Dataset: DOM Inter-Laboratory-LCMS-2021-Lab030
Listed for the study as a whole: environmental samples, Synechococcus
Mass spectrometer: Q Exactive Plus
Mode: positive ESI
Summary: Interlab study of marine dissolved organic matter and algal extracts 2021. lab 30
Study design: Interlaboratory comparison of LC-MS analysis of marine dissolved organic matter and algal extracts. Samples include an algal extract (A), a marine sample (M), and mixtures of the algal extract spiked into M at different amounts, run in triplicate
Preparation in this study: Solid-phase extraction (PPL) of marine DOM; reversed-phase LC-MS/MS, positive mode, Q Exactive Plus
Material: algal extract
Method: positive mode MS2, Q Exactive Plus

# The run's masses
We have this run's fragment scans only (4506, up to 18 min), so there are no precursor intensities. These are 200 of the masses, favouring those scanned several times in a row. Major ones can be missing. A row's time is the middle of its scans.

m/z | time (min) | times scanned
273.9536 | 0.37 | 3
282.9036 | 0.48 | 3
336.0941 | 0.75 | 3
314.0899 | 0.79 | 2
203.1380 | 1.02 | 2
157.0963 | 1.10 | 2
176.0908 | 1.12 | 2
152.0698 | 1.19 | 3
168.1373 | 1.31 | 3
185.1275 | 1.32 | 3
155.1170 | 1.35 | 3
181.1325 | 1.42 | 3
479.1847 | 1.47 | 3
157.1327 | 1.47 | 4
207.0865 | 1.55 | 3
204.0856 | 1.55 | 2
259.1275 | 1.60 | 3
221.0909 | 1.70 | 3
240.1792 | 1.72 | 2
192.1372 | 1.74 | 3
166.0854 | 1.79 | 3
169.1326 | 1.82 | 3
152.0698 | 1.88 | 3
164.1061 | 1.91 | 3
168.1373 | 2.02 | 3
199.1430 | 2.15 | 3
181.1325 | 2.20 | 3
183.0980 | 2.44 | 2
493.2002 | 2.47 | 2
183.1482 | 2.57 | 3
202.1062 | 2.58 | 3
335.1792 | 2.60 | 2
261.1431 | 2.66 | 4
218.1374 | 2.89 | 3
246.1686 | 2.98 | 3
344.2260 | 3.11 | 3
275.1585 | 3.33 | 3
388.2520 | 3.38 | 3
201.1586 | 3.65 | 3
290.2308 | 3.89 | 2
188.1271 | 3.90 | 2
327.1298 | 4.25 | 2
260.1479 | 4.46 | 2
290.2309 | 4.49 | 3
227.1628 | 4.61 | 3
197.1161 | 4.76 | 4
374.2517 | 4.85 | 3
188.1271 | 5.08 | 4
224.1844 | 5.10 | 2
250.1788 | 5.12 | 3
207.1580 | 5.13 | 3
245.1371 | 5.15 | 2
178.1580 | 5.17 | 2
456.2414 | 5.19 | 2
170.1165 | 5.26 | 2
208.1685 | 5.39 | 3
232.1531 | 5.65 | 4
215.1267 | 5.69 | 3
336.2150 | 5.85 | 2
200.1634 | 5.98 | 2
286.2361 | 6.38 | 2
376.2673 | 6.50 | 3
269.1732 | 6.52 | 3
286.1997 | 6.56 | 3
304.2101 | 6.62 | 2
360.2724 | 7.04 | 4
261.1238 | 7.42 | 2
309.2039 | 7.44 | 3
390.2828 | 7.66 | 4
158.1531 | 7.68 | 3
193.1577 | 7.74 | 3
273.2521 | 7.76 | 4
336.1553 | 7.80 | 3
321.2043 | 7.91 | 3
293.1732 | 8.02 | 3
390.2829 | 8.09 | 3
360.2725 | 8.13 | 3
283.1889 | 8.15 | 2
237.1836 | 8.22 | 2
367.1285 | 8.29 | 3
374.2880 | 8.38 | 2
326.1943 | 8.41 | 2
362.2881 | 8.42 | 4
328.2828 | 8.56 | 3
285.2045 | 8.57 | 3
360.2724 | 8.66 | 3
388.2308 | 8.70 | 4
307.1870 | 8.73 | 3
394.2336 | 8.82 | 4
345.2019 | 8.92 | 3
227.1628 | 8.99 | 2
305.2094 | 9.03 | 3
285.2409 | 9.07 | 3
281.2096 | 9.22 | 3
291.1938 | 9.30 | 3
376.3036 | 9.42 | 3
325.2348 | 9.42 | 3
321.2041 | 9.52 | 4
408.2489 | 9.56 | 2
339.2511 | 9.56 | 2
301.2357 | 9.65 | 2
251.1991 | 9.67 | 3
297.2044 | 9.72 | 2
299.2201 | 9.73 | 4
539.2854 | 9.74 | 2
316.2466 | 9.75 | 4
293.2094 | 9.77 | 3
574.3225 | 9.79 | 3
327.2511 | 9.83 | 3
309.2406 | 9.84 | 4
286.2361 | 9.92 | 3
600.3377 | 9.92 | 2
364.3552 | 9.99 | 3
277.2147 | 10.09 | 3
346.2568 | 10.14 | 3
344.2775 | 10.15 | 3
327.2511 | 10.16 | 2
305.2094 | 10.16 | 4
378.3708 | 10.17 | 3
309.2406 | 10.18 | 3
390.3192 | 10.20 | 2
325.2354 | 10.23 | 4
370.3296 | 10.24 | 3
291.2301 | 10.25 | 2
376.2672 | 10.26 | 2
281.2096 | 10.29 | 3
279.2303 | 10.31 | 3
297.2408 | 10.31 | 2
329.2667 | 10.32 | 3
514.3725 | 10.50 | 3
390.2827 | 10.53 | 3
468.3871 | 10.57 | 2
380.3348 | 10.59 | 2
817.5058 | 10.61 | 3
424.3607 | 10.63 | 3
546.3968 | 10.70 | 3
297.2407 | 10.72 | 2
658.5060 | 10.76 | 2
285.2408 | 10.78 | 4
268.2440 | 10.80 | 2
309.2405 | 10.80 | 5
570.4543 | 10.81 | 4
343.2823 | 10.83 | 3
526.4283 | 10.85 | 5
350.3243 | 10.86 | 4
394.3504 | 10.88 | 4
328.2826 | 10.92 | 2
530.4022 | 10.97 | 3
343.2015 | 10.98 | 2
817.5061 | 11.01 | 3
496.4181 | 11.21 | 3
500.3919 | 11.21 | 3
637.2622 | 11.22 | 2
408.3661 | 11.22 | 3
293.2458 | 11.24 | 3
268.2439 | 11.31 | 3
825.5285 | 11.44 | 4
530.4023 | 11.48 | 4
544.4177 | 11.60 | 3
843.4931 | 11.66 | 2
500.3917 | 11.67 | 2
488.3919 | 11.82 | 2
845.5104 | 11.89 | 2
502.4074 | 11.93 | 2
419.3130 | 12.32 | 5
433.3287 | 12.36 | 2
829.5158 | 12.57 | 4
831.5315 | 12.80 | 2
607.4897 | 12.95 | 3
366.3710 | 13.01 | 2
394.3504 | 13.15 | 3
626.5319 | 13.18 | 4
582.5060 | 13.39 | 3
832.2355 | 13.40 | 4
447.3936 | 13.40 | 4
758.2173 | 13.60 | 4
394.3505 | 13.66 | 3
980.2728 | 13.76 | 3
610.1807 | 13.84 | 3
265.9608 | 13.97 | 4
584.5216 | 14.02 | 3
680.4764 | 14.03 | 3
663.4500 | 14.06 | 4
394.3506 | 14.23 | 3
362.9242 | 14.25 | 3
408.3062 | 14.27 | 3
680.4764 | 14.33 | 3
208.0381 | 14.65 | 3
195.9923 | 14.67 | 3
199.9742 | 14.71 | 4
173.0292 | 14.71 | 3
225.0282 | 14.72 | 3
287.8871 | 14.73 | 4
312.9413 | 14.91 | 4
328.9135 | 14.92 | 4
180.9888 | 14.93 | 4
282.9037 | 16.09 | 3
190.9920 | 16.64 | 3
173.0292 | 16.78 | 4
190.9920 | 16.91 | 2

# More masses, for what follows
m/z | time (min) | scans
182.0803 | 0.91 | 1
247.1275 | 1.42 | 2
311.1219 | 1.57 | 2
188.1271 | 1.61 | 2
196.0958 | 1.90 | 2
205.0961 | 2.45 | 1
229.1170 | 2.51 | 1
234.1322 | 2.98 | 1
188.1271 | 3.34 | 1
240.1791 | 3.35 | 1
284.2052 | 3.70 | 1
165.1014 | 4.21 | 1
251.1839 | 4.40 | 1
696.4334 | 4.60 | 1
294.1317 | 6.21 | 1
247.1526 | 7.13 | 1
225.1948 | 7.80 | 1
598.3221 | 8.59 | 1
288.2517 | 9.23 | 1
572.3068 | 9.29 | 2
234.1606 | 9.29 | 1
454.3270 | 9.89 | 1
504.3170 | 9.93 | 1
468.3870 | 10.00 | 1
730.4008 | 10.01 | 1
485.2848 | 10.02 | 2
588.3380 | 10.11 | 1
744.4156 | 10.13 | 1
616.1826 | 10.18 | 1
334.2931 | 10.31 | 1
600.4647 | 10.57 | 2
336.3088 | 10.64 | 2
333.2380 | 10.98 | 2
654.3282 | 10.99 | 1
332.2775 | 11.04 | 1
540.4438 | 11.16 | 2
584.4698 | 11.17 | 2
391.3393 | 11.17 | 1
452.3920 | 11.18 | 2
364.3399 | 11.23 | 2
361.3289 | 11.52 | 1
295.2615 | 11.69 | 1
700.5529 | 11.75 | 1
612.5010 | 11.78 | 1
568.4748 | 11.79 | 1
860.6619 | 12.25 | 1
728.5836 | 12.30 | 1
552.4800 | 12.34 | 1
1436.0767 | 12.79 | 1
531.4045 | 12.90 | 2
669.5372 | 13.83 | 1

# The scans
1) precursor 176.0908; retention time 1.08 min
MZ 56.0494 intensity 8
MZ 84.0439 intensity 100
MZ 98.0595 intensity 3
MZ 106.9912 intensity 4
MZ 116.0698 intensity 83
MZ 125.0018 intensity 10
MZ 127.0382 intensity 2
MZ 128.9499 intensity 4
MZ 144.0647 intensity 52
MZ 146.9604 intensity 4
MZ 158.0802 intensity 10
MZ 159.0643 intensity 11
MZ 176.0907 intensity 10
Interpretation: [M+H]+ of C7H13NO4; best candidate, uncertain: dimethyl 2-aminopentanedioate, COC(=O)CCC(N)C(=O)OC. Estimated probability 0.69. Class: Carboxylic acids and derivatives.
Peak formulas, by exact mass:
176.0907 C7H14NO4+ precursor
159.0643 C7H11O4+
158.0802 C7H12NO3+
144.0647 C6H10NO3+
116.0698 C5H10NO2+
84.0439 C4H6NO+
56.0494 C3H6N+
Candidates for C7H13NO4 [M+H]+, with the chance of each:
0.69 dimethyl 2-aminopentanedioate, COC(=O)CCC(N)C(=O)OC
0.31 other

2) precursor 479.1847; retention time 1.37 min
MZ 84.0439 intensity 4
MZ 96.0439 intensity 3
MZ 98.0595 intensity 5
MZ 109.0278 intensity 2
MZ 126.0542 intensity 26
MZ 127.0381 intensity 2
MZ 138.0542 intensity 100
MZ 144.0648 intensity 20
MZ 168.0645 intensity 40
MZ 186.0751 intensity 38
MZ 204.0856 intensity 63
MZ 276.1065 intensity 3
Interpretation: [M+H-H2O]+ of C19H32N2O13; probably (NAG)(NAM)-None, CC(=O)NC1C(OC2C(CO)OC(O)C(NC(C)=O)C2OC(C)C(=O)O)OC(CO)C(O)C1O or a near isomer. Estimated probability 0.82.
Peak formulas, by exact mass:
204.0856 C8H14NO5+
186.0751 C8H12NO4+
168.0645 C8H10NO3+
144.0648 C6H10NO3+
138.0542 C7H8NO2+
126.0542 C6H8NO2+
98.0595 C5H8NO+
84.0439 C4H6NO+
Candidates, with the chance of each:
0.48 (NAG)(NAM)-None, CC(=O)NC1C(OC2C(CO)OC(O)C(NC(C)=O)C2OC(C)C(=O)O)OC(CO)C(O)C1O as [M+H-H2O]+
0.07 (NAG)(anNAM)-None, CC(=O)NC1C(OC2C3COC(O3)C(NC(C)=O)C2OC(C)C(=O)O)OC(CO)C(O)C1O as [M+H]+
0.07 beta-MurNAc-(1->4)-GlcpNAc, CC(=O)NC1C(O)OC(CO)C(OC2OC(CO)C(O)C(OC(C)C(=O)O)C2NC(C)=O)C1O as [M+H-H2O]+
0.03 CC(=O)NC1C(OC(=O)C(C)OC2C(O)C(CO)OC(O)C2NC(C)=O)OC(CO)C(O)C1O as [M+H-H2O]+
0.35 other

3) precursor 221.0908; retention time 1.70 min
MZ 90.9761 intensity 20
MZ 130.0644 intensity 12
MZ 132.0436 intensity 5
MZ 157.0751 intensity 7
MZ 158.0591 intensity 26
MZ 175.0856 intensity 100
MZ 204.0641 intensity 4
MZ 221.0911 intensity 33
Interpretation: [M+H]+ of C11H12N2O3; best candidate, uncertain: Oxindolylalanine, NC(CC1C(=O)Nc2ccccc21)C(=O)O. Estimated probability 0.64.
Peak formulas, by exact mass:
221.0911 C11H13N2O3+ precursor
175.0856 C10H11N2O+
158.0591 C10H8NO+
157.0751 C10H9N2+
132.0436 C8H6NO+
130.0644 C9H8N+
Candidates for C11H12N2O3 [M+H]+, with the chance of each:
0.64 Oxindolylalanine, NC(CC1C(=O)Nc2ccccc21)C(=O)O
0.04 O=C(O)C1CC2c3ccccc3NOC2N1
0.04 2-(3-amino-2-oxo-3,4-dihydro-1H-quinolin-4-yl)acetic acid, NC1C(=O)Nc2ccccc2C1CC(=O)O
0.03 O=C(O)C1CC2(O)c3ccccc3NC2N1
0.25 other

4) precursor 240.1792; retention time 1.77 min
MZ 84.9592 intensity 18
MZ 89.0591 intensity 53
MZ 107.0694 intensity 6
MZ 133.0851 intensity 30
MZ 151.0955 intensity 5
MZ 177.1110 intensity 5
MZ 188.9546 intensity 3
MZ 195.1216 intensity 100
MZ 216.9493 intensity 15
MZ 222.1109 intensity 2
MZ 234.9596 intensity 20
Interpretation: Likely 3,6,9,12-Tetraoxatetradecan-1-ol, CCOCCOCCOCCOCCO (C10H22O5, [M+NH4]+). Estimated probability 0.71. Class: Organooxygen compounds.
Peak formulas, by exact mass:
195.1216 C8H19O5+
177.1110 C8H17O4+
151.0955 C6H15O4+
107.0694 C4H11O3+
89.0591 C4H9O2+
Candidates for C10H22O5 [M+NH4]+, with the chance of each:
0.71 3,6,9,12-Tetraoxatetradecan-1-ol, CCOCCOCCOCCOCCO
0.29 other

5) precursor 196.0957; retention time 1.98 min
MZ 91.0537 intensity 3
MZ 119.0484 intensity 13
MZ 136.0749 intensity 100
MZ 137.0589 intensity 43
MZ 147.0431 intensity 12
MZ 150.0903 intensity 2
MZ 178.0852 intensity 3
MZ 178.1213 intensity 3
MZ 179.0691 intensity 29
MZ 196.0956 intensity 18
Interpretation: Neutral formula C10H13NO3 ([M+H]+); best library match Tyrosine methyl ester, SMILES COC(=O)C(N)Cc1ccc(O)cc1.
Peak formulas, by exact mass:
196.0956 C10H14NO3+ precursor
179.0691 C10H11O3+
147.0431 C9H7O2+
137.0589 C8H9O2+
136.0749 C8H10NO+ tyrosine immonium
119.0484 C8H7O+
91.0537 C7H7+ benzyl/tropylium

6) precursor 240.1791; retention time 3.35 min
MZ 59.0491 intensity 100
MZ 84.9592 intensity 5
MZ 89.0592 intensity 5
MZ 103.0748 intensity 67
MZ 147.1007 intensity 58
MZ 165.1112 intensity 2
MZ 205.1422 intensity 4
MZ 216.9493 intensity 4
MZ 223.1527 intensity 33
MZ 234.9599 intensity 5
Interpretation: [M+NH4]+ of C10H22O5: Tetraglyme, COCCOCCOCCOCCOC. Estimated probability 0.98. Class: Organooxygen compounds.
Peak formulas, by exact mass:
223.1527 C10H23O5+
147.1007 C7H15O3+
103.0748 C5H11O2+
89.0592 C4H9O2+
59.0491 C3H7O+
Candidates for C10H22O5 [M+NH4]+, with the chance of each:
0.98 Tetraglyme, COCCOCCOCCOCCOC
0.02 other

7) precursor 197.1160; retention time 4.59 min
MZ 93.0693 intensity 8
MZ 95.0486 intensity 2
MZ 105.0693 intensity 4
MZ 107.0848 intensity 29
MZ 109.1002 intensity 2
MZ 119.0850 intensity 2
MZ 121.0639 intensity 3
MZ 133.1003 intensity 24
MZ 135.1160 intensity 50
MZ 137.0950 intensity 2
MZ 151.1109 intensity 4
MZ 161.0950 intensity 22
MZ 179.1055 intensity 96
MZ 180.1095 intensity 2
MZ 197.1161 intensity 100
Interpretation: [M+H]+ of Loliolide (C11H16O3); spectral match. CC1(C)CC(O)CC2(C)OC(=O)C=C12. Class: Organoheterocyclic compounds > Benzofurans.
Peak formulas, by exact mass:
197.1161 C11H17O3+ precursor
179.1055 C11H15O2+
161.0950 C11H13O+
151.1109 C10H15O+
137.0950 C9H13O+
135.1160 C10H15+
133.1003 C10H13+
121.0639 C8H9O+
119.0850 C9H11+
109.1002 C8H13+
107.0848 C8H11+
105.0693 C8H9+
95.0486 C6H7O+
93.0693 C7H9+

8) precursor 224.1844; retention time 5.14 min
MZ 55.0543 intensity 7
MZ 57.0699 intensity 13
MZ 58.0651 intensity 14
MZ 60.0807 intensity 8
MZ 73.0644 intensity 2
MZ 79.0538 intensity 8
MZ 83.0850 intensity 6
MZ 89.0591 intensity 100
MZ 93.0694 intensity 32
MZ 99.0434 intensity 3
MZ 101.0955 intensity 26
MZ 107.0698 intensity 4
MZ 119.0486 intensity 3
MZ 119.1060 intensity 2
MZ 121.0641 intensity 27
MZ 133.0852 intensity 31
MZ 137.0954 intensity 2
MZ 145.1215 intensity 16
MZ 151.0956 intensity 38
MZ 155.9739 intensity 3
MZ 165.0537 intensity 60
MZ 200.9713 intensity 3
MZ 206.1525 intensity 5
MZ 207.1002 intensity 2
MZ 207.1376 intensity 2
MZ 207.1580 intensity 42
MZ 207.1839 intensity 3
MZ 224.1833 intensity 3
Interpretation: [M+NH4]+ of C10H22O4: Triethylene glycol monobutyl ether, CCCCOCCOCCOCCO. Estimated probability 0.95. Class: Organooxygen compounds.
Peak formulas, by exact mass:
224.1833 C10H26NO4+ precursor
207.1580 C10H23O4+
151.0956 C6H15O4+
145.1215 C8H17O2+
107.0698 C4H11O3+
101.0955 C6H13O+
93.0694 C7H9+
89.0591 C4H9O2+
83.0850 C6H11+
79.0538 C6H7+
57.0699 C4H9+
55.0543 C4H7+
Candidates for C10H22O4 [M+NH4]+, with the chance of each:
0.95 Triethylene glycol monobutyl ether, CCCCOCCOCCOCCO
0.05 other

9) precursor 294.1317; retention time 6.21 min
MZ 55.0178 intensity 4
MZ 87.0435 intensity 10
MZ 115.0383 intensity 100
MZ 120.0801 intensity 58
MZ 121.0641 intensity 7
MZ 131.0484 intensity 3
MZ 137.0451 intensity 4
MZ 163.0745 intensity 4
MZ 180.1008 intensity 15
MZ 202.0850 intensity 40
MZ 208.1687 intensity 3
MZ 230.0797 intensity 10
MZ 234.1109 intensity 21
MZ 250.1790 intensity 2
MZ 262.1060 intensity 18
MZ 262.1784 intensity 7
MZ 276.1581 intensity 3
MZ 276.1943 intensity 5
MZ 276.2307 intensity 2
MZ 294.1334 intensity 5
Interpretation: Likely COC(=O)CCC(=O)NC(Cc1ccccc1)C(=O)OC (C15H19NO5, [M+H]+). Estimated probability 0.73. Class: Carboxylic acids and derivatives.
Peak formulas, by exact mass:
294.1334 C15H20NO5+ precursor
262.1060 C14H16NO4+
234.1109 C13H16NO3+
230.0797 C13H12NO3+
202.0850 C12H12NO2+
180.1008 C10H14NO2+
163.0745 C10H11O2+
121.0641 C8H9O+
120.0801 C8H10N+ phenylalanine immonium
115.0383 C5H7O3+
87.0435 C4H7O2+
Candidates for C15H19NO5 [M+H]+, with the chance of each:
0.73 COC(=O)CCC(=O)NC(Cc1ccccc1)C(=O)OC
0.27 other

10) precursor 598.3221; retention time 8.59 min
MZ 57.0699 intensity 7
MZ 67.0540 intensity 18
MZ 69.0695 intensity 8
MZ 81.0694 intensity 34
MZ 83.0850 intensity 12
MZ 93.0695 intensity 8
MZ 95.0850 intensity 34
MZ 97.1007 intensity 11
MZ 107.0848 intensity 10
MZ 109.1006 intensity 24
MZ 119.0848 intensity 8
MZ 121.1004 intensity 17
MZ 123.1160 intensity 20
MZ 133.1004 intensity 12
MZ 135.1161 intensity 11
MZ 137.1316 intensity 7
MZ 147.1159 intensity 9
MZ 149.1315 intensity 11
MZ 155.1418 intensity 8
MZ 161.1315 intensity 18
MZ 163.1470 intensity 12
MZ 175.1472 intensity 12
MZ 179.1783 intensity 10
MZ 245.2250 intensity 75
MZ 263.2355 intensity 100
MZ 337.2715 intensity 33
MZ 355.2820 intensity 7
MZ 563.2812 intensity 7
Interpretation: Tentatively the lipid SQMG 18:2 (C27H48O11S, [M+NH4]+). Estimated probability 0.57.
Peak formulas, by exact mass:
355.2820 C21H39O4+
337.2715 C21H37O3+
263.2355 C18H31O+
245.2250 C18H29+
179.1783 C13H23+
175.1472 C13H19+
163.1470 C12H19+
161.1315 C12H17+
155.1418 C10H19O+
149.1315 C11H17+
147.1159 C11H15+
137.1316 C10H17+
135.1161 C10H15+
133.1004 C10H13+
123.1160 C9H15+
121.1004 C9H13+
119.0848 C9H11+
109.1006 C8H13+
107.0848 C8H11+
97.1007 C7H13+
95.0850 C7H11+
93.0695 C7H9+
83.0850 C6H11+
81.0694 C6H9+
69.0695 C5H9+
67.0540 C5H7+
57.0699 C4H9+

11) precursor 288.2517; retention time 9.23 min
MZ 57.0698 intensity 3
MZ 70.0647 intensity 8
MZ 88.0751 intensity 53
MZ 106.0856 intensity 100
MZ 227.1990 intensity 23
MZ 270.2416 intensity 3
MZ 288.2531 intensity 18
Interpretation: Neutral formula C16H33NO3 ([M+H]+); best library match Lauryl diethanolamide, SMILES CCCCCCCCCCCC(=O)N(CCO)CCO. Chain, branch and double-bond positions are not determined.
Peak formulas, by exact mass:
288.2531 C16H34NO3+ precursor
270.2416 C16H32NO2+
227.1990 C14H27O2+
106.0856 C4H12NO2+
88.0751 C4H10NO+
70.0647 C4H8N+
57.0698 C4H9+

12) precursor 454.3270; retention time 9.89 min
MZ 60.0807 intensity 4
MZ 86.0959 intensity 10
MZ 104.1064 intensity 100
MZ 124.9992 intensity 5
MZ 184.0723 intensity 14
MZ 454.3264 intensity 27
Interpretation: Likely the lipid LPC O-14:0 (C22H48NO6P, [M+H]+). Estimated probability 0.81.
Peak formulas, by exact mass:
454.3264 C22H49NO6P+ precursor
184.0723 C5H15NO4P+
124.9992 C2H6O4P+
104.1064 C5H14NO+
86.0959 C5H12N+
60.0807 C3H10N+

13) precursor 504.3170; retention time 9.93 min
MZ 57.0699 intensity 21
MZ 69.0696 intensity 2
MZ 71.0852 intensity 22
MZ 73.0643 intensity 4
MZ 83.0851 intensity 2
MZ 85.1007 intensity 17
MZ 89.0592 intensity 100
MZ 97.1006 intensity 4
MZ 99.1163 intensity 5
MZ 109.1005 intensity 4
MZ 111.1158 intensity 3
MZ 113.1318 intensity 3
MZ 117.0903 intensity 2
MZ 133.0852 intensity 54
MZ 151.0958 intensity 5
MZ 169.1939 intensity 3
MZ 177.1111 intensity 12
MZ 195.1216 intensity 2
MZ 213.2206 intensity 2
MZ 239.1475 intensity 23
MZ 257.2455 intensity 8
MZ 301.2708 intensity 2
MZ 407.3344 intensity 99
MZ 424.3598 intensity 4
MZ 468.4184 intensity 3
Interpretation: [M+NH4]+ of C22H46O9S; probably C12-alkyl-5-ethoxy-sulfate, CCCCCCCCCCCCOCCOCCOCCOCCOCCOS(=O)(=O)O or a near isomer. Estimated probability 0.73. Class: Organic sulfuric acids and derivatives.
Peak formulas, by exact mass:
407.3344 C22H47O6+
257.2455 C16H33O2+
239.1475 C10H23O6+
177.1111 C8H17O4+
151.0958 C6H15O4+
133.0852 C6H13O3+
99.1163 C7H15+
89.0592 C4H9O2+
85.1007 C6H13+
71.0852 C5H11+
57.0699 C4H9+

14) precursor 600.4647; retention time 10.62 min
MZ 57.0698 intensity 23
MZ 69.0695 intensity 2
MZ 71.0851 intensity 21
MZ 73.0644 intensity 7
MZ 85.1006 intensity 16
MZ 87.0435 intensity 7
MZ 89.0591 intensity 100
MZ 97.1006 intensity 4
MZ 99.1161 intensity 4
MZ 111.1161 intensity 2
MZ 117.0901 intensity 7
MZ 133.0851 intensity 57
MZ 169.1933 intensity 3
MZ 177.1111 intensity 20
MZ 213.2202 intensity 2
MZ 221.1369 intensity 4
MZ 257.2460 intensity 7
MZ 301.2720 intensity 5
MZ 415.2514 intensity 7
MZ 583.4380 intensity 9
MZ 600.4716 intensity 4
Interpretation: Neutral formula C30H62O10 ([M+NH4]+); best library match Polidocanol, SMILES C(COCCOCCOCCOCCOCCOCCCCCCCCCCCC)OCCOCCOCCO. Branching and double-bond position are not determined by this spectrum.
Peak formulas, by exact mass:
600.4716 C30H66NO10+ precursor
583.4380 C30H63O10+
415.2514 C18H39O10+
301.2720 C18H37O3+
257.2460 C16H33O2+
221.1369 C10H21O5+
213.2202 C14H29O+
177.1111 C8H17O4+
169.1933 C12H25+
133.0851 C6H13O3+
117.0901 C6H13O2+
111.1161 C8H15+
99.1161 C7H15+
97.1006 C7H13+
89.0591 C4H9O2+
87.0435 C4H7O2+
85.1006 C6H13+
73.0644 C4H9O+
71.0851 C5H11+
69.0695 C5H9+
57.0698 C4H9+

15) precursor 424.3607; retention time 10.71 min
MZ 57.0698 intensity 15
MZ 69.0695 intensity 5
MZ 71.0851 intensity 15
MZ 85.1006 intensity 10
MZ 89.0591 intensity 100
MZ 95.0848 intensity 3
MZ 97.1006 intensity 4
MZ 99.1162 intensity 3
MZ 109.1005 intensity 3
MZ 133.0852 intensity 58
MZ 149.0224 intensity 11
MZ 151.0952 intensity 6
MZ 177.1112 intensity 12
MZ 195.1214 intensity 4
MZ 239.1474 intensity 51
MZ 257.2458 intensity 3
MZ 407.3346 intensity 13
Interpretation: [M+NH4]+ of C22H46O6; probably Laureth-5, CCCCCCCCCCCCOCCOCCOCCOCCOCCO or a near isomer. Estimated probability 0.80. Class: Organooxygen compounds.
Peak formulas, by exact mass:
407.3346 C22H47O6+
239.1474 C10H23O6+
151.0952 C6H15O4+
85.1006 C6H13+
71.0851 C5H11+
69.0695 C5H9+
57.0698 C4H9+

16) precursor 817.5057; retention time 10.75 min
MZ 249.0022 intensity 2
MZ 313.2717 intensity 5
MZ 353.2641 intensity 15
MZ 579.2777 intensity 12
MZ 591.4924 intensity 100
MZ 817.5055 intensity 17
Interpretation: Tentatively the lipid SQDG 32:0 (C41H78O12S, [M+Na]+). Estimated probability 0.69.
Peak formulas, by exact mass:
817.5055 C41H78NaO12S+ precursor
591.4924 C35H68NaO5+
579.2777 C25H48NaO11S+
353.2641 C19H38NaO4+
313.2717 C19H37O3+

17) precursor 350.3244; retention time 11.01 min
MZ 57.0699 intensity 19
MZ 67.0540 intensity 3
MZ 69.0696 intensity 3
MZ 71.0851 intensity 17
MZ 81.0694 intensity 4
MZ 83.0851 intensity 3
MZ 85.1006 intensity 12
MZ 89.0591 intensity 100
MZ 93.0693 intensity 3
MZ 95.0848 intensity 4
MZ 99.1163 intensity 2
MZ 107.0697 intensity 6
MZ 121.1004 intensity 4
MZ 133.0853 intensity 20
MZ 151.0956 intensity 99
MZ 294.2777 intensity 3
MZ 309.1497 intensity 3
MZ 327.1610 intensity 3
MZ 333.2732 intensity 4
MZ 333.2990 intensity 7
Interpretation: Tentatively 2-[2-(2-tridecoxyethoxy)ethoxy]ethanol, CCCCCCCCCCCCCOCCOCCOCCO or a related isomer (C19H40O4, [M+NH4]+). Estimated probability 0.57. Class: Organooxygen compounds.
Peak formulas, by exact mass:
151.0956 C6H15O4+
107.0697 C4H11O3+
95.0848 C7H11+
85.1006 C6H13+
81.0694 C6H9+
71.0851 C5H11+
57.0699 C4H9+

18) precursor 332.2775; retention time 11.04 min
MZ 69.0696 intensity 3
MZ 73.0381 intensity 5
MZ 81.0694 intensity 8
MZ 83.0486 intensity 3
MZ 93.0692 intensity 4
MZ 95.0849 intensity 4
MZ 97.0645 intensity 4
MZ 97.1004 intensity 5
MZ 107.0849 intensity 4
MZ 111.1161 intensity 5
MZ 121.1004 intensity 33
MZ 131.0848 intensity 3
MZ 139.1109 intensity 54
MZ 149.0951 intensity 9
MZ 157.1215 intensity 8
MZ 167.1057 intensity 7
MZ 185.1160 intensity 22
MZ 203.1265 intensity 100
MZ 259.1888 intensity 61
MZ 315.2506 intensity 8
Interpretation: [M+NH4]+ of C18H34O4: Dibutyl sebacate, CCCCOC(=O)CCCCCCCCC(=O)OCCCC. Estimated probability 0.94. Class: Fatty Acyls.
Peak formulas, by exact mass:
315.2506 C18H35O4+
259.1888 C14H27O4+
203.1265 C10H19O4+
167.1057 C10H15O2+
157.1215 C9H17O2+
149.0951 C10H13O+
139.1109 C9H15O+
121.1004 C9H13+
111.1161 C8H15+
97.1004 C7H13+
97.0645 C6H9O+
93.0692 C7H9+
81.0694 C6H9+
Candidates for C18H34O4 [M+NH4]+, with the chance of each:
0.94 Dibutyl sebacate, CCCCOC(=O)CCCCCCCCC(=O)OCCCC
0.06 other

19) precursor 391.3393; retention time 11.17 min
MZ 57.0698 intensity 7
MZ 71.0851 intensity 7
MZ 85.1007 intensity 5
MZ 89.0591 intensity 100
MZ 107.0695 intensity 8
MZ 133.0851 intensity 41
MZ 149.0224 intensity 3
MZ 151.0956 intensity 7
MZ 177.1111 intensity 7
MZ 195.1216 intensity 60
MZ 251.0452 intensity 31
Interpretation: [M+H]+ of C22H46O5; probably 2-[2-[2-(2-tetradecoxyethoxy)ethoxy]ethoxy]ethanol, CCCCCCCCCCCCCCOCCOCCOCCOCCO or a near isomer. Estimated probability 0.71.
Peak formulas, by exact mass:
195.1216 C8H19O5+
151.0956 C6H15O4+
107.0695 C4H11O3+
85.1007 C6H13+
71.0851 C5H11+
57.0698 C4H9+

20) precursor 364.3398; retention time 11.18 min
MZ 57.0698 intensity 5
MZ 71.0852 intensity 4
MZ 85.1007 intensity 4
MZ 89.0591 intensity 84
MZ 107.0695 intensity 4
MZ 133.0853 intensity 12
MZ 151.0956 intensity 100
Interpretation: Tentatively 2-[2-(2-tetradecoxyethoxy)ethoxy]ethanol, CCCCCCCCCCCCCCOCCOCCOCCO or a related isomer (C20H42O4, [M+NH4]+). Estimated probability 0.60. Class: Organooxygen compounds.
Peak formulas, by exact mass:
151.0956 C6H15O4+
85.1007 C6H13+
71.0852 C5H11+
57.0698 C4H9+

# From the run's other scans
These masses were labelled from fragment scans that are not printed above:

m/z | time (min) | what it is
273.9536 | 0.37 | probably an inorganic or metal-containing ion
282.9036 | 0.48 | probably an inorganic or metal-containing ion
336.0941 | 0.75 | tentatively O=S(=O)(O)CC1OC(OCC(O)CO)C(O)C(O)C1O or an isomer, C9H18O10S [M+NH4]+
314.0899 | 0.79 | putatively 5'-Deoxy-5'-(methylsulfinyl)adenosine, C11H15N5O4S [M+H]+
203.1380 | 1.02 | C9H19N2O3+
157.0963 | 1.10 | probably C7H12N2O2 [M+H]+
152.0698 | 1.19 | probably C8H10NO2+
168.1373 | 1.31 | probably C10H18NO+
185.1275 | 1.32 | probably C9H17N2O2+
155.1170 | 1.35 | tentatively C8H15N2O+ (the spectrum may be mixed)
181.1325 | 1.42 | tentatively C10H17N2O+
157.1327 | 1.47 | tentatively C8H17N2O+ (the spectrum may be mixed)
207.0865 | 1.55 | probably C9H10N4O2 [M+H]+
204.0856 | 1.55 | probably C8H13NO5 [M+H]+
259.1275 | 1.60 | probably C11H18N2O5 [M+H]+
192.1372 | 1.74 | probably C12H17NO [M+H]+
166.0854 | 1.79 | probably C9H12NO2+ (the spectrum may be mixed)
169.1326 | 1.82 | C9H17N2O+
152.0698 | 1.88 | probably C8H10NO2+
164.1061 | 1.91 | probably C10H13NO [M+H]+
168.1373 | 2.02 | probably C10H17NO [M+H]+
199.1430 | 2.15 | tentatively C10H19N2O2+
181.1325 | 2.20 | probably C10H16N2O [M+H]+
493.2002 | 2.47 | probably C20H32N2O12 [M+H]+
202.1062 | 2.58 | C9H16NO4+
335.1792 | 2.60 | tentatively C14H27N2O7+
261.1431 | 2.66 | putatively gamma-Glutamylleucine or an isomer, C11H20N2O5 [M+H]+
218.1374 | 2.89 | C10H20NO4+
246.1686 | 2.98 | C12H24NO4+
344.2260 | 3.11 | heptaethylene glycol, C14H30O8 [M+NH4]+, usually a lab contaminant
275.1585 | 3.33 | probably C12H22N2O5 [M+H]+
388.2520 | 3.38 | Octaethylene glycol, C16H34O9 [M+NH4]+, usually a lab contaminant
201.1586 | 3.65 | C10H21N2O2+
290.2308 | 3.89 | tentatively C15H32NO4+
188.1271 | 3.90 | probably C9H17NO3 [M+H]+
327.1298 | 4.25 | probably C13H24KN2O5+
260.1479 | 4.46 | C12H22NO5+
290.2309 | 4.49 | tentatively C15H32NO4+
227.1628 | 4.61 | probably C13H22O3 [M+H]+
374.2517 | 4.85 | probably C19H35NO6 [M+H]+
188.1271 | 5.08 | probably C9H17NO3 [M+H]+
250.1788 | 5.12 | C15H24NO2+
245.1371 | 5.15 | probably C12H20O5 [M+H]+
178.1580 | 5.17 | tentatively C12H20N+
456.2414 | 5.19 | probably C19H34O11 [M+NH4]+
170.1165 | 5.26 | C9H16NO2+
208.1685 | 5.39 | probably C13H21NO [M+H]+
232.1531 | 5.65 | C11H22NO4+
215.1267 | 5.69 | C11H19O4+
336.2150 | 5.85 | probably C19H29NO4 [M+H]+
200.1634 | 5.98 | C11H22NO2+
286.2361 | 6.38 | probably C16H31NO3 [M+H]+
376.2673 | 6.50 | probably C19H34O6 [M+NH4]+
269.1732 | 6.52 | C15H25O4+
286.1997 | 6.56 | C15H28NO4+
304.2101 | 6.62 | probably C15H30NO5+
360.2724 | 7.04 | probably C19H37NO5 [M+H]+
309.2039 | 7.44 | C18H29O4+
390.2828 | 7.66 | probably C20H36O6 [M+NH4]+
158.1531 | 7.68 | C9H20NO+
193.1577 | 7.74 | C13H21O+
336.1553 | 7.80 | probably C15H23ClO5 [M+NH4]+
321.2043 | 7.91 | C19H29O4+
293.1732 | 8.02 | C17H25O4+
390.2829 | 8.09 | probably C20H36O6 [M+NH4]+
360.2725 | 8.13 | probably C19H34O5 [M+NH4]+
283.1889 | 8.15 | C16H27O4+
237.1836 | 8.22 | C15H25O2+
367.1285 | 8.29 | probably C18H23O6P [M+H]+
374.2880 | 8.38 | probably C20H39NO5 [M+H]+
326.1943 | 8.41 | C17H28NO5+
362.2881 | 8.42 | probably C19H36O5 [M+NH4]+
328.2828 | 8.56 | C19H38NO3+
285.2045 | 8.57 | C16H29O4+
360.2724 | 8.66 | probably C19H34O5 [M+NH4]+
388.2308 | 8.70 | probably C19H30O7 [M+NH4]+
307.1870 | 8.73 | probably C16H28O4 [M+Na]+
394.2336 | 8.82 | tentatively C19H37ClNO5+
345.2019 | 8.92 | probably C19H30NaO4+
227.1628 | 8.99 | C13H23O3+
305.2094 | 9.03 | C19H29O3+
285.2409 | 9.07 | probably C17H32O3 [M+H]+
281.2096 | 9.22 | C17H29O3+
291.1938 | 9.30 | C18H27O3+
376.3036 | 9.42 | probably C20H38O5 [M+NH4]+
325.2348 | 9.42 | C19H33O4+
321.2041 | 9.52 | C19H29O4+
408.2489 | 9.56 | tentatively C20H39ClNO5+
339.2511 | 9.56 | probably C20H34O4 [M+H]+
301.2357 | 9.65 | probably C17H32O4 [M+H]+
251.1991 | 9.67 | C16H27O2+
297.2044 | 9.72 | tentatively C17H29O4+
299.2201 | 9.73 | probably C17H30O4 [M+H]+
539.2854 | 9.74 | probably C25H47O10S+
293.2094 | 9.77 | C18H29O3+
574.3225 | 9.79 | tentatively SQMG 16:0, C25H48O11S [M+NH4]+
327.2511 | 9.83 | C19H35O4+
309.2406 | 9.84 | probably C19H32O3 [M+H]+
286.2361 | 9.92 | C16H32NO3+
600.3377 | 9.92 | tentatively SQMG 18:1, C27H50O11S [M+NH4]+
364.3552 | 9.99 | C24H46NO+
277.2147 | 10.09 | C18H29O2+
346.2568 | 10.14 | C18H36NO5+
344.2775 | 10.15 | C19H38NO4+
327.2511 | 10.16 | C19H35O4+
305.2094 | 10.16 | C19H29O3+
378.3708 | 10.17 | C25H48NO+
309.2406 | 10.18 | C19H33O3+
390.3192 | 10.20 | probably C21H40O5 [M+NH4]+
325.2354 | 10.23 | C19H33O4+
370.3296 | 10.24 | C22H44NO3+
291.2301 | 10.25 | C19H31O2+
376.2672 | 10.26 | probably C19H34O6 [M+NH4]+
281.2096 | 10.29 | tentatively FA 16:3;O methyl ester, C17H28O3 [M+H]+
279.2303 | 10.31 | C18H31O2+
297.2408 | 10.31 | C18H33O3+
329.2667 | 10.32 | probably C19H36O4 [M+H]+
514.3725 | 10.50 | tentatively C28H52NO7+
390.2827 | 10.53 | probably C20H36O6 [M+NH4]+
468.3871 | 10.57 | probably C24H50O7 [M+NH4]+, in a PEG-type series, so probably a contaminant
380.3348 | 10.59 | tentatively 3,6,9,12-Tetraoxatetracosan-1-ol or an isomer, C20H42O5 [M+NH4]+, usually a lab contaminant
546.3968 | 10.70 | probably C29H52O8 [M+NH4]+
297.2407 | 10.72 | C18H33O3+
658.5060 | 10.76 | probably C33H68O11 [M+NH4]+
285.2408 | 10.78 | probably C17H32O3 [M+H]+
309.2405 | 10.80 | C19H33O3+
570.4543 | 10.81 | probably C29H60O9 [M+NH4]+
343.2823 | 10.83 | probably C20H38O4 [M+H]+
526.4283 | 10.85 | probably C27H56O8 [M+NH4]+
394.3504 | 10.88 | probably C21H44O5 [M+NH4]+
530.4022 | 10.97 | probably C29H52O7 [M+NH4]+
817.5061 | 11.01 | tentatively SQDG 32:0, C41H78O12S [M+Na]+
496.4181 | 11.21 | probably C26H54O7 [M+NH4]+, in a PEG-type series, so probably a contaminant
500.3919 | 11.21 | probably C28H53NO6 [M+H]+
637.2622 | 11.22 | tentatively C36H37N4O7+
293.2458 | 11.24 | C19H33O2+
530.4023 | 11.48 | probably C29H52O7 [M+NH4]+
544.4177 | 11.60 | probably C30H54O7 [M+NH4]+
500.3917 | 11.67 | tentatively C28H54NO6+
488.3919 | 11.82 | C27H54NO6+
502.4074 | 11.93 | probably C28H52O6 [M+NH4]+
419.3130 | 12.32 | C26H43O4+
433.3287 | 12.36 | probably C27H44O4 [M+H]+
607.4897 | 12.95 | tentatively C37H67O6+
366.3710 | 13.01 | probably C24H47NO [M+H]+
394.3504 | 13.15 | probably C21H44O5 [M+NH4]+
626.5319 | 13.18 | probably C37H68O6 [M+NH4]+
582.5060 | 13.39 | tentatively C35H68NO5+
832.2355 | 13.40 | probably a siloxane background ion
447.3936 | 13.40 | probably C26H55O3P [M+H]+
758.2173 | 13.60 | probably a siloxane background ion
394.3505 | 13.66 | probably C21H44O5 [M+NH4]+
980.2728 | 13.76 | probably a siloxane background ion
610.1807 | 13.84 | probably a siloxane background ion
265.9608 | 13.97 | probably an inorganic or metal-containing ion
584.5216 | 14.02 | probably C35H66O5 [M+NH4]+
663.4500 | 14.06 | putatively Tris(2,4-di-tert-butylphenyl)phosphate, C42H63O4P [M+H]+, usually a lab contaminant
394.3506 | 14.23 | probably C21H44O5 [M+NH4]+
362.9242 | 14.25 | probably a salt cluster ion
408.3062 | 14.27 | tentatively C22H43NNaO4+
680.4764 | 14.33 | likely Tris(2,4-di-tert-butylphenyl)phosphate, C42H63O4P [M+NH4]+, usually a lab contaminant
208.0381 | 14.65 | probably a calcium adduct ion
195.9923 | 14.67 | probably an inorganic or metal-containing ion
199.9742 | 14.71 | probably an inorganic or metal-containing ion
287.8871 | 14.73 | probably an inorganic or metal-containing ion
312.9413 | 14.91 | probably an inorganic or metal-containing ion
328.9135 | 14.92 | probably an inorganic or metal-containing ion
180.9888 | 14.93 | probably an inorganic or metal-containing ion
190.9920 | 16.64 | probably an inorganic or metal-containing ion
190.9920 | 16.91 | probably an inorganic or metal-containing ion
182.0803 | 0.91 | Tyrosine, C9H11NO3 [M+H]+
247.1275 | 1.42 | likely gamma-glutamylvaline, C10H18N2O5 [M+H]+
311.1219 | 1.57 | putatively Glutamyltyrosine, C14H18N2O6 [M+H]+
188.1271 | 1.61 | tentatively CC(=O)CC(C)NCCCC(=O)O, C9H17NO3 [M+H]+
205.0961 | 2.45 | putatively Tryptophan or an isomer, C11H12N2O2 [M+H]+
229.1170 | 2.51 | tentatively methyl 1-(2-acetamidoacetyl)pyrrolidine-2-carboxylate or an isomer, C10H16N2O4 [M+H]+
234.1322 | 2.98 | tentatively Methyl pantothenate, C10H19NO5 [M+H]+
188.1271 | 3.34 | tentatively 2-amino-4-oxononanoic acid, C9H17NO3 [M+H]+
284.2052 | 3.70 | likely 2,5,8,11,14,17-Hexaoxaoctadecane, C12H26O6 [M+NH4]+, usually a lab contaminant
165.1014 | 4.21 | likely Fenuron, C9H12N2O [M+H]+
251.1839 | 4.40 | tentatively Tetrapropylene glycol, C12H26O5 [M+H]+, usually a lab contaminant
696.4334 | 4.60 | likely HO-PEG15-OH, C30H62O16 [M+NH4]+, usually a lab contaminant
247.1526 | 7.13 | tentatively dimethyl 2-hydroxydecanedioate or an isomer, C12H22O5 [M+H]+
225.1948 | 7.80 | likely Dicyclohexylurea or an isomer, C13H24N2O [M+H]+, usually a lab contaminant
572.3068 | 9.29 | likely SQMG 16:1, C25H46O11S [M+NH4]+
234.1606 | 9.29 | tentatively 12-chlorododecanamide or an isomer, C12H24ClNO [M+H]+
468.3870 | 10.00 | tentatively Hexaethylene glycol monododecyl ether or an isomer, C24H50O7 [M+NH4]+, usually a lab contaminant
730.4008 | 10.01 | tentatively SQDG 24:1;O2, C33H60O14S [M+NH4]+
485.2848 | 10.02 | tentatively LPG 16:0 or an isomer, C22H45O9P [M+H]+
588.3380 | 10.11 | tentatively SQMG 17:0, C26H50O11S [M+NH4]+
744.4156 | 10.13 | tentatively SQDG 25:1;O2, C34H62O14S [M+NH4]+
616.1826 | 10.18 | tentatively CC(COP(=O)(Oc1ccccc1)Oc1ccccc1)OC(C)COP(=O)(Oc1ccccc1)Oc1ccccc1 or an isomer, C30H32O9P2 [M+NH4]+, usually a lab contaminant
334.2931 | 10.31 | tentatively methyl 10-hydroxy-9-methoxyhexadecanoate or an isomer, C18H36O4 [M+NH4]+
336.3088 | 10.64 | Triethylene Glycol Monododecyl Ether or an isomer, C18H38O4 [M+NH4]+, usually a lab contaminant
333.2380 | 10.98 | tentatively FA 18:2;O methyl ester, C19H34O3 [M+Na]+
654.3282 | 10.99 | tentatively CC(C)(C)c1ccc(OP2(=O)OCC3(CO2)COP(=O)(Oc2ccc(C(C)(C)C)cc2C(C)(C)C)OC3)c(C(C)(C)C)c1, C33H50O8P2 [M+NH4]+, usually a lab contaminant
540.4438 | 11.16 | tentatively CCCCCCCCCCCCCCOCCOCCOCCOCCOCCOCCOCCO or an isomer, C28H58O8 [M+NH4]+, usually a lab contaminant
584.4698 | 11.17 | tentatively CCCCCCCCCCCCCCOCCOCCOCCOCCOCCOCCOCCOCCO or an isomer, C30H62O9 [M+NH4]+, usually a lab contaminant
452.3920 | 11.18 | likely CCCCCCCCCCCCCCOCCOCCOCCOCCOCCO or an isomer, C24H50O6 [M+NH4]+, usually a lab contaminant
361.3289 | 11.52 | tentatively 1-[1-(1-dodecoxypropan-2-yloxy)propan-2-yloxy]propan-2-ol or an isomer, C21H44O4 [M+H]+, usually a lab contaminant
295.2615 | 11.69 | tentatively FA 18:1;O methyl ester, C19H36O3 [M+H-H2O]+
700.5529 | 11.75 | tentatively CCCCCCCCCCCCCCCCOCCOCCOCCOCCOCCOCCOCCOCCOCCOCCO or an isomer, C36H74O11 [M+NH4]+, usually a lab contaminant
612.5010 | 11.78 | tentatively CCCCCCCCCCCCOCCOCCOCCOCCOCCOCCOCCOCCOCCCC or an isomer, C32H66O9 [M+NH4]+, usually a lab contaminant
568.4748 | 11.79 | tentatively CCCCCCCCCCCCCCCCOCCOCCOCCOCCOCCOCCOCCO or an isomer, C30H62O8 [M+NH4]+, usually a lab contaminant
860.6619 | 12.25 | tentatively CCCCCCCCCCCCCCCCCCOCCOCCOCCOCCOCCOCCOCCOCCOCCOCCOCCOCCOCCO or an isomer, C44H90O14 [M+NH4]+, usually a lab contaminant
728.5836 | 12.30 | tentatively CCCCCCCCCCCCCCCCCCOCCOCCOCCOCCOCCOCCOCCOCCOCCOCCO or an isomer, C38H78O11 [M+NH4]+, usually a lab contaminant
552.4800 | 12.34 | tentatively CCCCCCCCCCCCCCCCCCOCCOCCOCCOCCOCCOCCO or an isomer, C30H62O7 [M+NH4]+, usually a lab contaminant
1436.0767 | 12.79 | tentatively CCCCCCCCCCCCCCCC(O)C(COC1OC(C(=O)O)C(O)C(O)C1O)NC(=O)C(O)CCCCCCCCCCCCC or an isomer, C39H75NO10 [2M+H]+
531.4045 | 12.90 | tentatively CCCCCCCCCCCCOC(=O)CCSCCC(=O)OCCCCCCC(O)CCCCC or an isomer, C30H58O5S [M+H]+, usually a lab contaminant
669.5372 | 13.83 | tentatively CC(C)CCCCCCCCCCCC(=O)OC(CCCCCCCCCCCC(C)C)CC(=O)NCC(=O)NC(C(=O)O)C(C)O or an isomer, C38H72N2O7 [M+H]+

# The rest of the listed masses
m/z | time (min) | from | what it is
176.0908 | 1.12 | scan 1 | tentatively dimethyl 2-aminopentanedioate, C7H13NO4 [M+H]+
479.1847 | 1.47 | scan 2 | likely (NAG)(NAM)-None or an isomer, C19H32N2O13 [M+H-H2O]+
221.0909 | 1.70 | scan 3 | tentatively Oxindolylalanine, C11H12N2O3 [M+H]+
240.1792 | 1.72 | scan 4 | likely 3,6,9,12-Tetraoxatetradecan-1-ol, C10H22O5 [M+NH4]+, usually a lab contaminant
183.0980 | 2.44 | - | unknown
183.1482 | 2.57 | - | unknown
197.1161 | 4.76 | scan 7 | putatively Loliolide, C11H16O3 [M+H]+
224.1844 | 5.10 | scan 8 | Triethylene glycol monobutyl ether, C10H22O4 [M+NH4]+, usually a lab contaminant
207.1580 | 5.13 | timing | probably [M+H]+ of the molecule that gives 224.1844 (Triethylene glycol monobutyl ether), usually a lab contaminant
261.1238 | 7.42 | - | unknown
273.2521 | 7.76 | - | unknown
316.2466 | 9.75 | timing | probably [M+NH4]+ of the molecule that gives 299.2201 (C17H30O4)
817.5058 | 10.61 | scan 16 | tentatively SQDG 32:0, C41H78O12S [M+Na]+
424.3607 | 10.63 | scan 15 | likely Laureth-5 or an isomer, C22H46O6 [M+NH4]+, usually a lab contaminant
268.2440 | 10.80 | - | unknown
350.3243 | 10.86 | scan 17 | tentatively 2-[2-(2-tridecoxyethoxy)ethoxy]ethanol or an isomer, C19H40O4 [M+NH4]+, usually a lab contaminant
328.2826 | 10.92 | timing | probably [M+NH4]+ of the molecule that gives 333.2380 (tentatively FA 18:2;O methyl ester)
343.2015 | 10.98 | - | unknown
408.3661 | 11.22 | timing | probably [M+NH4]+ of the molecule that gives 391.3393 (C22H46O5), usually a lab contaminant
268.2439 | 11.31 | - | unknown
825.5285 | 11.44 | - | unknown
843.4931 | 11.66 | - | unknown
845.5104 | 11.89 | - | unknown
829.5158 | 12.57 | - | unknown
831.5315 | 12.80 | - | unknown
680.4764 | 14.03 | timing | probably [M+NH4]+ of the molecule that gives 663.4500 (putatively Tris(2,4-di-tert-butylphenyl)phosphate), usually a lab contaminant
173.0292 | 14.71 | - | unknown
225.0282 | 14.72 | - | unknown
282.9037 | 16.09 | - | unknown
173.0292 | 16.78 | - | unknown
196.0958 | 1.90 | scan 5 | putatively Tyrosine methyl ester, C10H13NO3 [M+H]+
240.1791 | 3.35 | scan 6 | Tetraglyme, C10H22O5 [M+NH4]+, usually a lab contaminant
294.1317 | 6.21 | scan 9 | likely COC(=O)CCC(=O)NC(Cc1ccccc1)C(=O)OC, C15H19NO5 [M+H]+
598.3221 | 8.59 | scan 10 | tentatively SQMG 18:2, C27H48O11S [M+NH4]+
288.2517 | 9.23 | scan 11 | putatively Lauryl diethanolamide or an isomer, C16H33NO3 [M+H]+, usually a lab contaminant
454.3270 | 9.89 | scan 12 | likely LPC O-14:0, C22H48NO6P [M+H]+
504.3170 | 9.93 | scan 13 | likely C12-alkyl-5-ethoxy-sulfate or an isomer, C22H46O9S [M+NH4]+, usually a lab contaminant
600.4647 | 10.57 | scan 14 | putatively Polidocanol or an isomer, C30H62O10 [M+NH4]+, usually a lab contaminant
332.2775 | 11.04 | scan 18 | Dibutyl sebacate, C18H34O4 [M+NH4]+, usually a lab contaminant
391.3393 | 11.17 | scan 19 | likely 2-[2-[2-(2-tetradecoxyethoxy)ethoxy]ethoxy]ethanol or an isomer, C22H46O5 [M+H]+, usually a lab contaminant
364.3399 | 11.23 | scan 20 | tentatively 2-[2-(2-tetradecoxyethoxy)ethoxy]ethanol or an isomer, C20H42O4 [M+NH4]+, usually a lab contaminant

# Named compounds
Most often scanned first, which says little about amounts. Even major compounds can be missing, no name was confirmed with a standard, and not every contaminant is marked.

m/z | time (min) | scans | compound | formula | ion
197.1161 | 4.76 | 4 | putatively Loliolide | C11H16O3 | [M+H]+
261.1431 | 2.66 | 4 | putatively gamma-Glutamylleucine or an isomer | C11H20N2O5 | [M+H]+
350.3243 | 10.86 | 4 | tentatively 2-[2-(2-tridecoxyethoxy)ethoxy]ethanol or an isomer, usually a lab contaminant | C19H40O4 | [M+NH4]+
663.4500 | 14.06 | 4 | putatively Tris(2,4-di-tert-butylphenyl)phosphate, usually a lab contaminant | C42H63O4P | [M+H]+
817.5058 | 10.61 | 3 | tentatively SQDG 32:0 | C41H78O12S | [M+Na]+
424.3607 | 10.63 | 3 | likely Laureth-5 or an isomer, usually a lab contaminant | C22H46O6 | [M+NH4]+
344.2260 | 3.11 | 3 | heptaethylene glycol, usually a lab contaminant | C14H30O8 | [M+NH4]+
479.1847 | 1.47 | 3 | likely (NAG)(NAM)-None or an isomer | C19H32N2O13 | [M+H-H2O]+
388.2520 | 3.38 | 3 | Octaethylene glycol, usually a lab contaminant | C16H34O9 | [M+NH4]+
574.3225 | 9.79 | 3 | tentatively SQMG 16:0 | C25H48O11S | [M+NH4]+
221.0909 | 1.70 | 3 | tentatively Oxindolylalanine | C11H12N2O3 | [M+H]+
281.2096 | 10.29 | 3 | tentatively FA 16:3;O methyl ester | C17H28O3 | [M+H]+
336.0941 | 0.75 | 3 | tentatively O=S(=O)(O)CC1OC(OCC(O)CO)C(O)C(O)C1O or an isomer | C9H18O10S | [M+NH4]+
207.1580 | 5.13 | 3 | Triethylene glycol monobutyl ether, usually a lab contaminant | C10H22O4 | probably [M+H]+
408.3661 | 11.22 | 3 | likely 2-[2-[2-(2-tetradecoxyethoxy)ethoxy]ethoxy]ethanol or an isomer, usually a lab contaminant | C22H46O5 | probably [M+NH4]+
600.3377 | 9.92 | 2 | tentatively SQMG 18:1 | C27H50O11S | [M+NH4]+
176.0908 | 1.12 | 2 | tentatively dimethyl 2-aminopentanedioate | C7H13NO4 | [M+H]+
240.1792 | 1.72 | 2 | likely 3,6,9,12-Tetraoxatetradecan-1-ol, usually a lab contaminant | C10H22O5 | [M+NH4]+
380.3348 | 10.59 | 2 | tentatively 3,6,9,12-Tetraoxatetracosan-1-ol or an isomer, usually a lab contaminant | C20H42O5 | [M+NH4]+
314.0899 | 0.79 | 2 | putatively 5'-Deoxy-5'-(methylsulfinyl)adenosine | C11H15N5O4S | [M+H]+
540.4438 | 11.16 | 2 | tentatively CCCCCCCCCCCCCCOCCOCCOCCOCCOCCOCCOCCO or an isomer, usually a lab contaminant | C28H58O8 | [M+NH4]+
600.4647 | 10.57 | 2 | putatively Polidocanol or an isomer, usually a lab contaminant | C30H62O10 | [M+NH4]+
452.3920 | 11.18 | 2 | likely CCCCCCCCCCCCCCOCCOCCOCCOCCOCCO or an isomer, usually a lab contaminant | C24H50O6 | [M+NH4]+
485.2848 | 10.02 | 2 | tentatively LPG 16:0 or an isomer | C22H45O9P | [M+H]+
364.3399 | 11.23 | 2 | tentatively 2-[2-(2-tetradecoxyethoxy)ethoxy]ethanol or an isomer, usually a lab contaminant | C20H42O4 | [M+NH4]+
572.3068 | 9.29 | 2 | likely SQMG 16:1 | C25H46O11S | [M+NH4]+
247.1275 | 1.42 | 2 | likely gamma-glutamylvaline | C10H18N2O5 | [M+H]+
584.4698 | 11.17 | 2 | tentatively CCCCCCCCCCCCCCOCCOCCOCCOCCOCCOCCOCCOCCO or an isomer, usually a lab contaminant | C30H62O9 | [M+NH4]+
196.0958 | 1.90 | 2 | putatively Tyrosine methyl ester | C10H13NO3 | [M+H]+
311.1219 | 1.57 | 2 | putatively Glutamyltyrosine | C14H18N2O6 | [M+H]+
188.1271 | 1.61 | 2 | tentatively CC(=O)CC(C)NCCCC(=O)O | C9H17NO3 | [M+H]+
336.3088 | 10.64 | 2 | Triethylene Glycol Monododecyl Ether or an isomer, usually a lab contaminant | C18H38O4 | [M+NH4]+
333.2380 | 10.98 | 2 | tentatively FA 18:2;O methyl ester | C19H34O3 | [M+Na]+
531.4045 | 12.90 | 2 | tentatively CCCCCCCCCCCCOC(=O)CCSCCC(=O)OCCCCCCC(O)CCCCC or an isomer, usually a lab contaminant | C30H58O5S | [M+H]+
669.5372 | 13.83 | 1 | tentatively CC(C)CCCCCCCCCCCC(=O)OC(CCCCCCCCCCCC(C)C)CC(=O)NCC(=O)NC(C(=O)O)C(C)O or an isomer | C38H72N2O7 | [M+H]+
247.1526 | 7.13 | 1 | tentatively dimethyl 2-hydroxydecanedioate or an isomer | C12H22O5 | [M+H]+
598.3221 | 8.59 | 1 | tentatively SQMG 18:2 | C27H48O11S | [M+NH4]+
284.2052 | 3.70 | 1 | likely 2,5,8,11,14,17-Hexaoxaoctadecane, usually a lab contaminant | C12H26O6 | [M+NH4]+
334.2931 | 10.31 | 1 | tentatively methyl 10-hydroxy-9-methoxyhexadecanoate or an isomer | C18H36O4 | [M+NH4]+
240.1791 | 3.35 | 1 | Tetraglyme, usually a lab contaminant | C10H22O5 | [M+NH4]+
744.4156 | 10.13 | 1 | tentatively SQDG 25:1;O2 | C34H62O14S | [M+NH4]+
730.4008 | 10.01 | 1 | tentatively SQDG 24:1;O2 | C33H60O14S | [M+NH4]+
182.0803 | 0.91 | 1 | Tyrosine | C9H11NO3 | [M+H]+
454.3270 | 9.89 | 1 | likely LPC O-14:0 | C22H48NO6P | [M+H]+
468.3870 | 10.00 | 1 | tentatively Hexaethylene glycol monododecyl ether or an isomer, usually a lab contaminant | C24H50O7 | [M+NH4]+
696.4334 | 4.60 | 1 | likely HO-PEG15-OH, usually a lab contaminant | C30H62O16 | [M+NH4]+
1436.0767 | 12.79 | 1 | tentatively CCCCCCCCCCCCCCCC(O)C(COC1OC(C(=O)O)C(O)C(O)C1O)NC(=O)C(O)CCCCCCCCCCCCC or an isomer | C39H75NO10 | [2M+H]+
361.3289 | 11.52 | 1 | tentatively 1-[1-(1-dodecoxypropan-2-yloxy)propan-2-yloxy]propan-2-ol or an isomer, usually a lab contaminant | C21H44O4 | [M+H]+
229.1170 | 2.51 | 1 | tentatively methyl 1-(2-acetamidoacetyl)pyrrolidine-2-carboxylate or an isomer | C10H16N2O4 | [M+H]+
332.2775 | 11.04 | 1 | Dibutyl sebacate, usually a lab contaminant | C18H34O4 | [M+NH4]+
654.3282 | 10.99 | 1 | tentatively CC(C)(C)c1ccc(OP2(=O)OCC3(CO2)COP(=O)(Oc2ccc(C(C)(C)C)cc2C(C)(C)C)OC3)c(C(C)(C)C)c1, usually a lab contaminant | C33H50O8P2 | [M+NH4]+
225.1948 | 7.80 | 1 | likely Dicyclohexylurea or an isomer, usually a lab contaminant | C13H24N2O | [M+H]+
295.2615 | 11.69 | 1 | tentatively FA 18:1;O methyl ester | C19H36O3 | [M+H-H2O]+
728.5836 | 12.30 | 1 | tentatively CCCCCCCCCCCCCCCCCCOCCOCCOCCOCCOCCOCCOCCOCCOCCOCCO or an isomer, usually a lab contaminant | C38H78O11 | [M+NH4]+
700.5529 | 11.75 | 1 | tentatively CCCCCCCCCCCCCCCCOCCOCCOCCOCCOCCOCCOCCOCCOCCOCCO or an isomer, usually a lab contaminant | C36H74O11 | [M+NH4]+
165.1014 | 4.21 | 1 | likely Fenuron | C9H12N2O | [M+H]+
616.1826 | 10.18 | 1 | tentatively CC(COP(=O)(Oc1ccccc1)Oc1ccccc1)OC(C)COP(=O)(Oc1ccccc1)Oc1ccccc1 or an isomer, usually a lab contaminant | C30H32O9P2 | [M+NH4]+
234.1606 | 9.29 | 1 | tentatively 12-chlorododecanamide or an isomer | C12H24ClNO | [M+H]+
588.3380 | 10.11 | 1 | tentatively SQMG 17:0 | C26H50O11S | [M+NH4]+
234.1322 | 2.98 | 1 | tentatively Methyl pantothenate | C10H19NO5 | [M+H]+
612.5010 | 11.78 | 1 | tentatively CCCCCCCCCCCCOCCOCCOCCOCCOCCOCCOCCOCCOCCCC or an isomer, usually a lab contaminant | C32H66O9 | [M+NH4]+
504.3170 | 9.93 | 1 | likely C12-alkyl-5-ethoxy-sulfate or an isomer, usually a lab contaminant | C22H46O9S | [M+NH4]+
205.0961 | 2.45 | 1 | putatively Tryptophan or an isomer | C11H12N2O2 | [M+H]+
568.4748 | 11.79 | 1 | tentatively CCCCCCCCCCCCCCCCOCCOCCOCCOCCOCCOCCOCCO or an isomer, usually a lab contaminant | C30H62O8 | [M+NH4]+
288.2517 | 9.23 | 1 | putatively Lauryl diethanolamide or an isomer, usually a lab contaminant | C16H33NO3 | [M+H]+
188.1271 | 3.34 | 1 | tentatively 2-amino-4-oxononanoic acid | C9H17NO3 | [M+H]+
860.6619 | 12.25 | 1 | tentatively CCCCCCCCCCCCCCCCCCOCCOCCOCCOCCOCCOCCOCCOCCOCCOCCOCCOCCOCCO or an isomer, usually a lab contaminant | C44H90O14 | [M+NH4]+
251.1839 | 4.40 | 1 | tentatively Tetrapropylene glycol, usually a lab contaminant | C12H26O5 | [M+H]+
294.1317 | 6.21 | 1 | likely COC(=O)CCC(=O)NC(Cc1ccccc1)C(=O)OC | C15H19NO5 | [M+H]+
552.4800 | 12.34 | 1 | tentatively CCCCCCCCCCCCCCCCCCOCCOCCOCCOCCOCCOCCO or an isomer, usually a lab contaminant | C30H62O7 | [M+NH4]+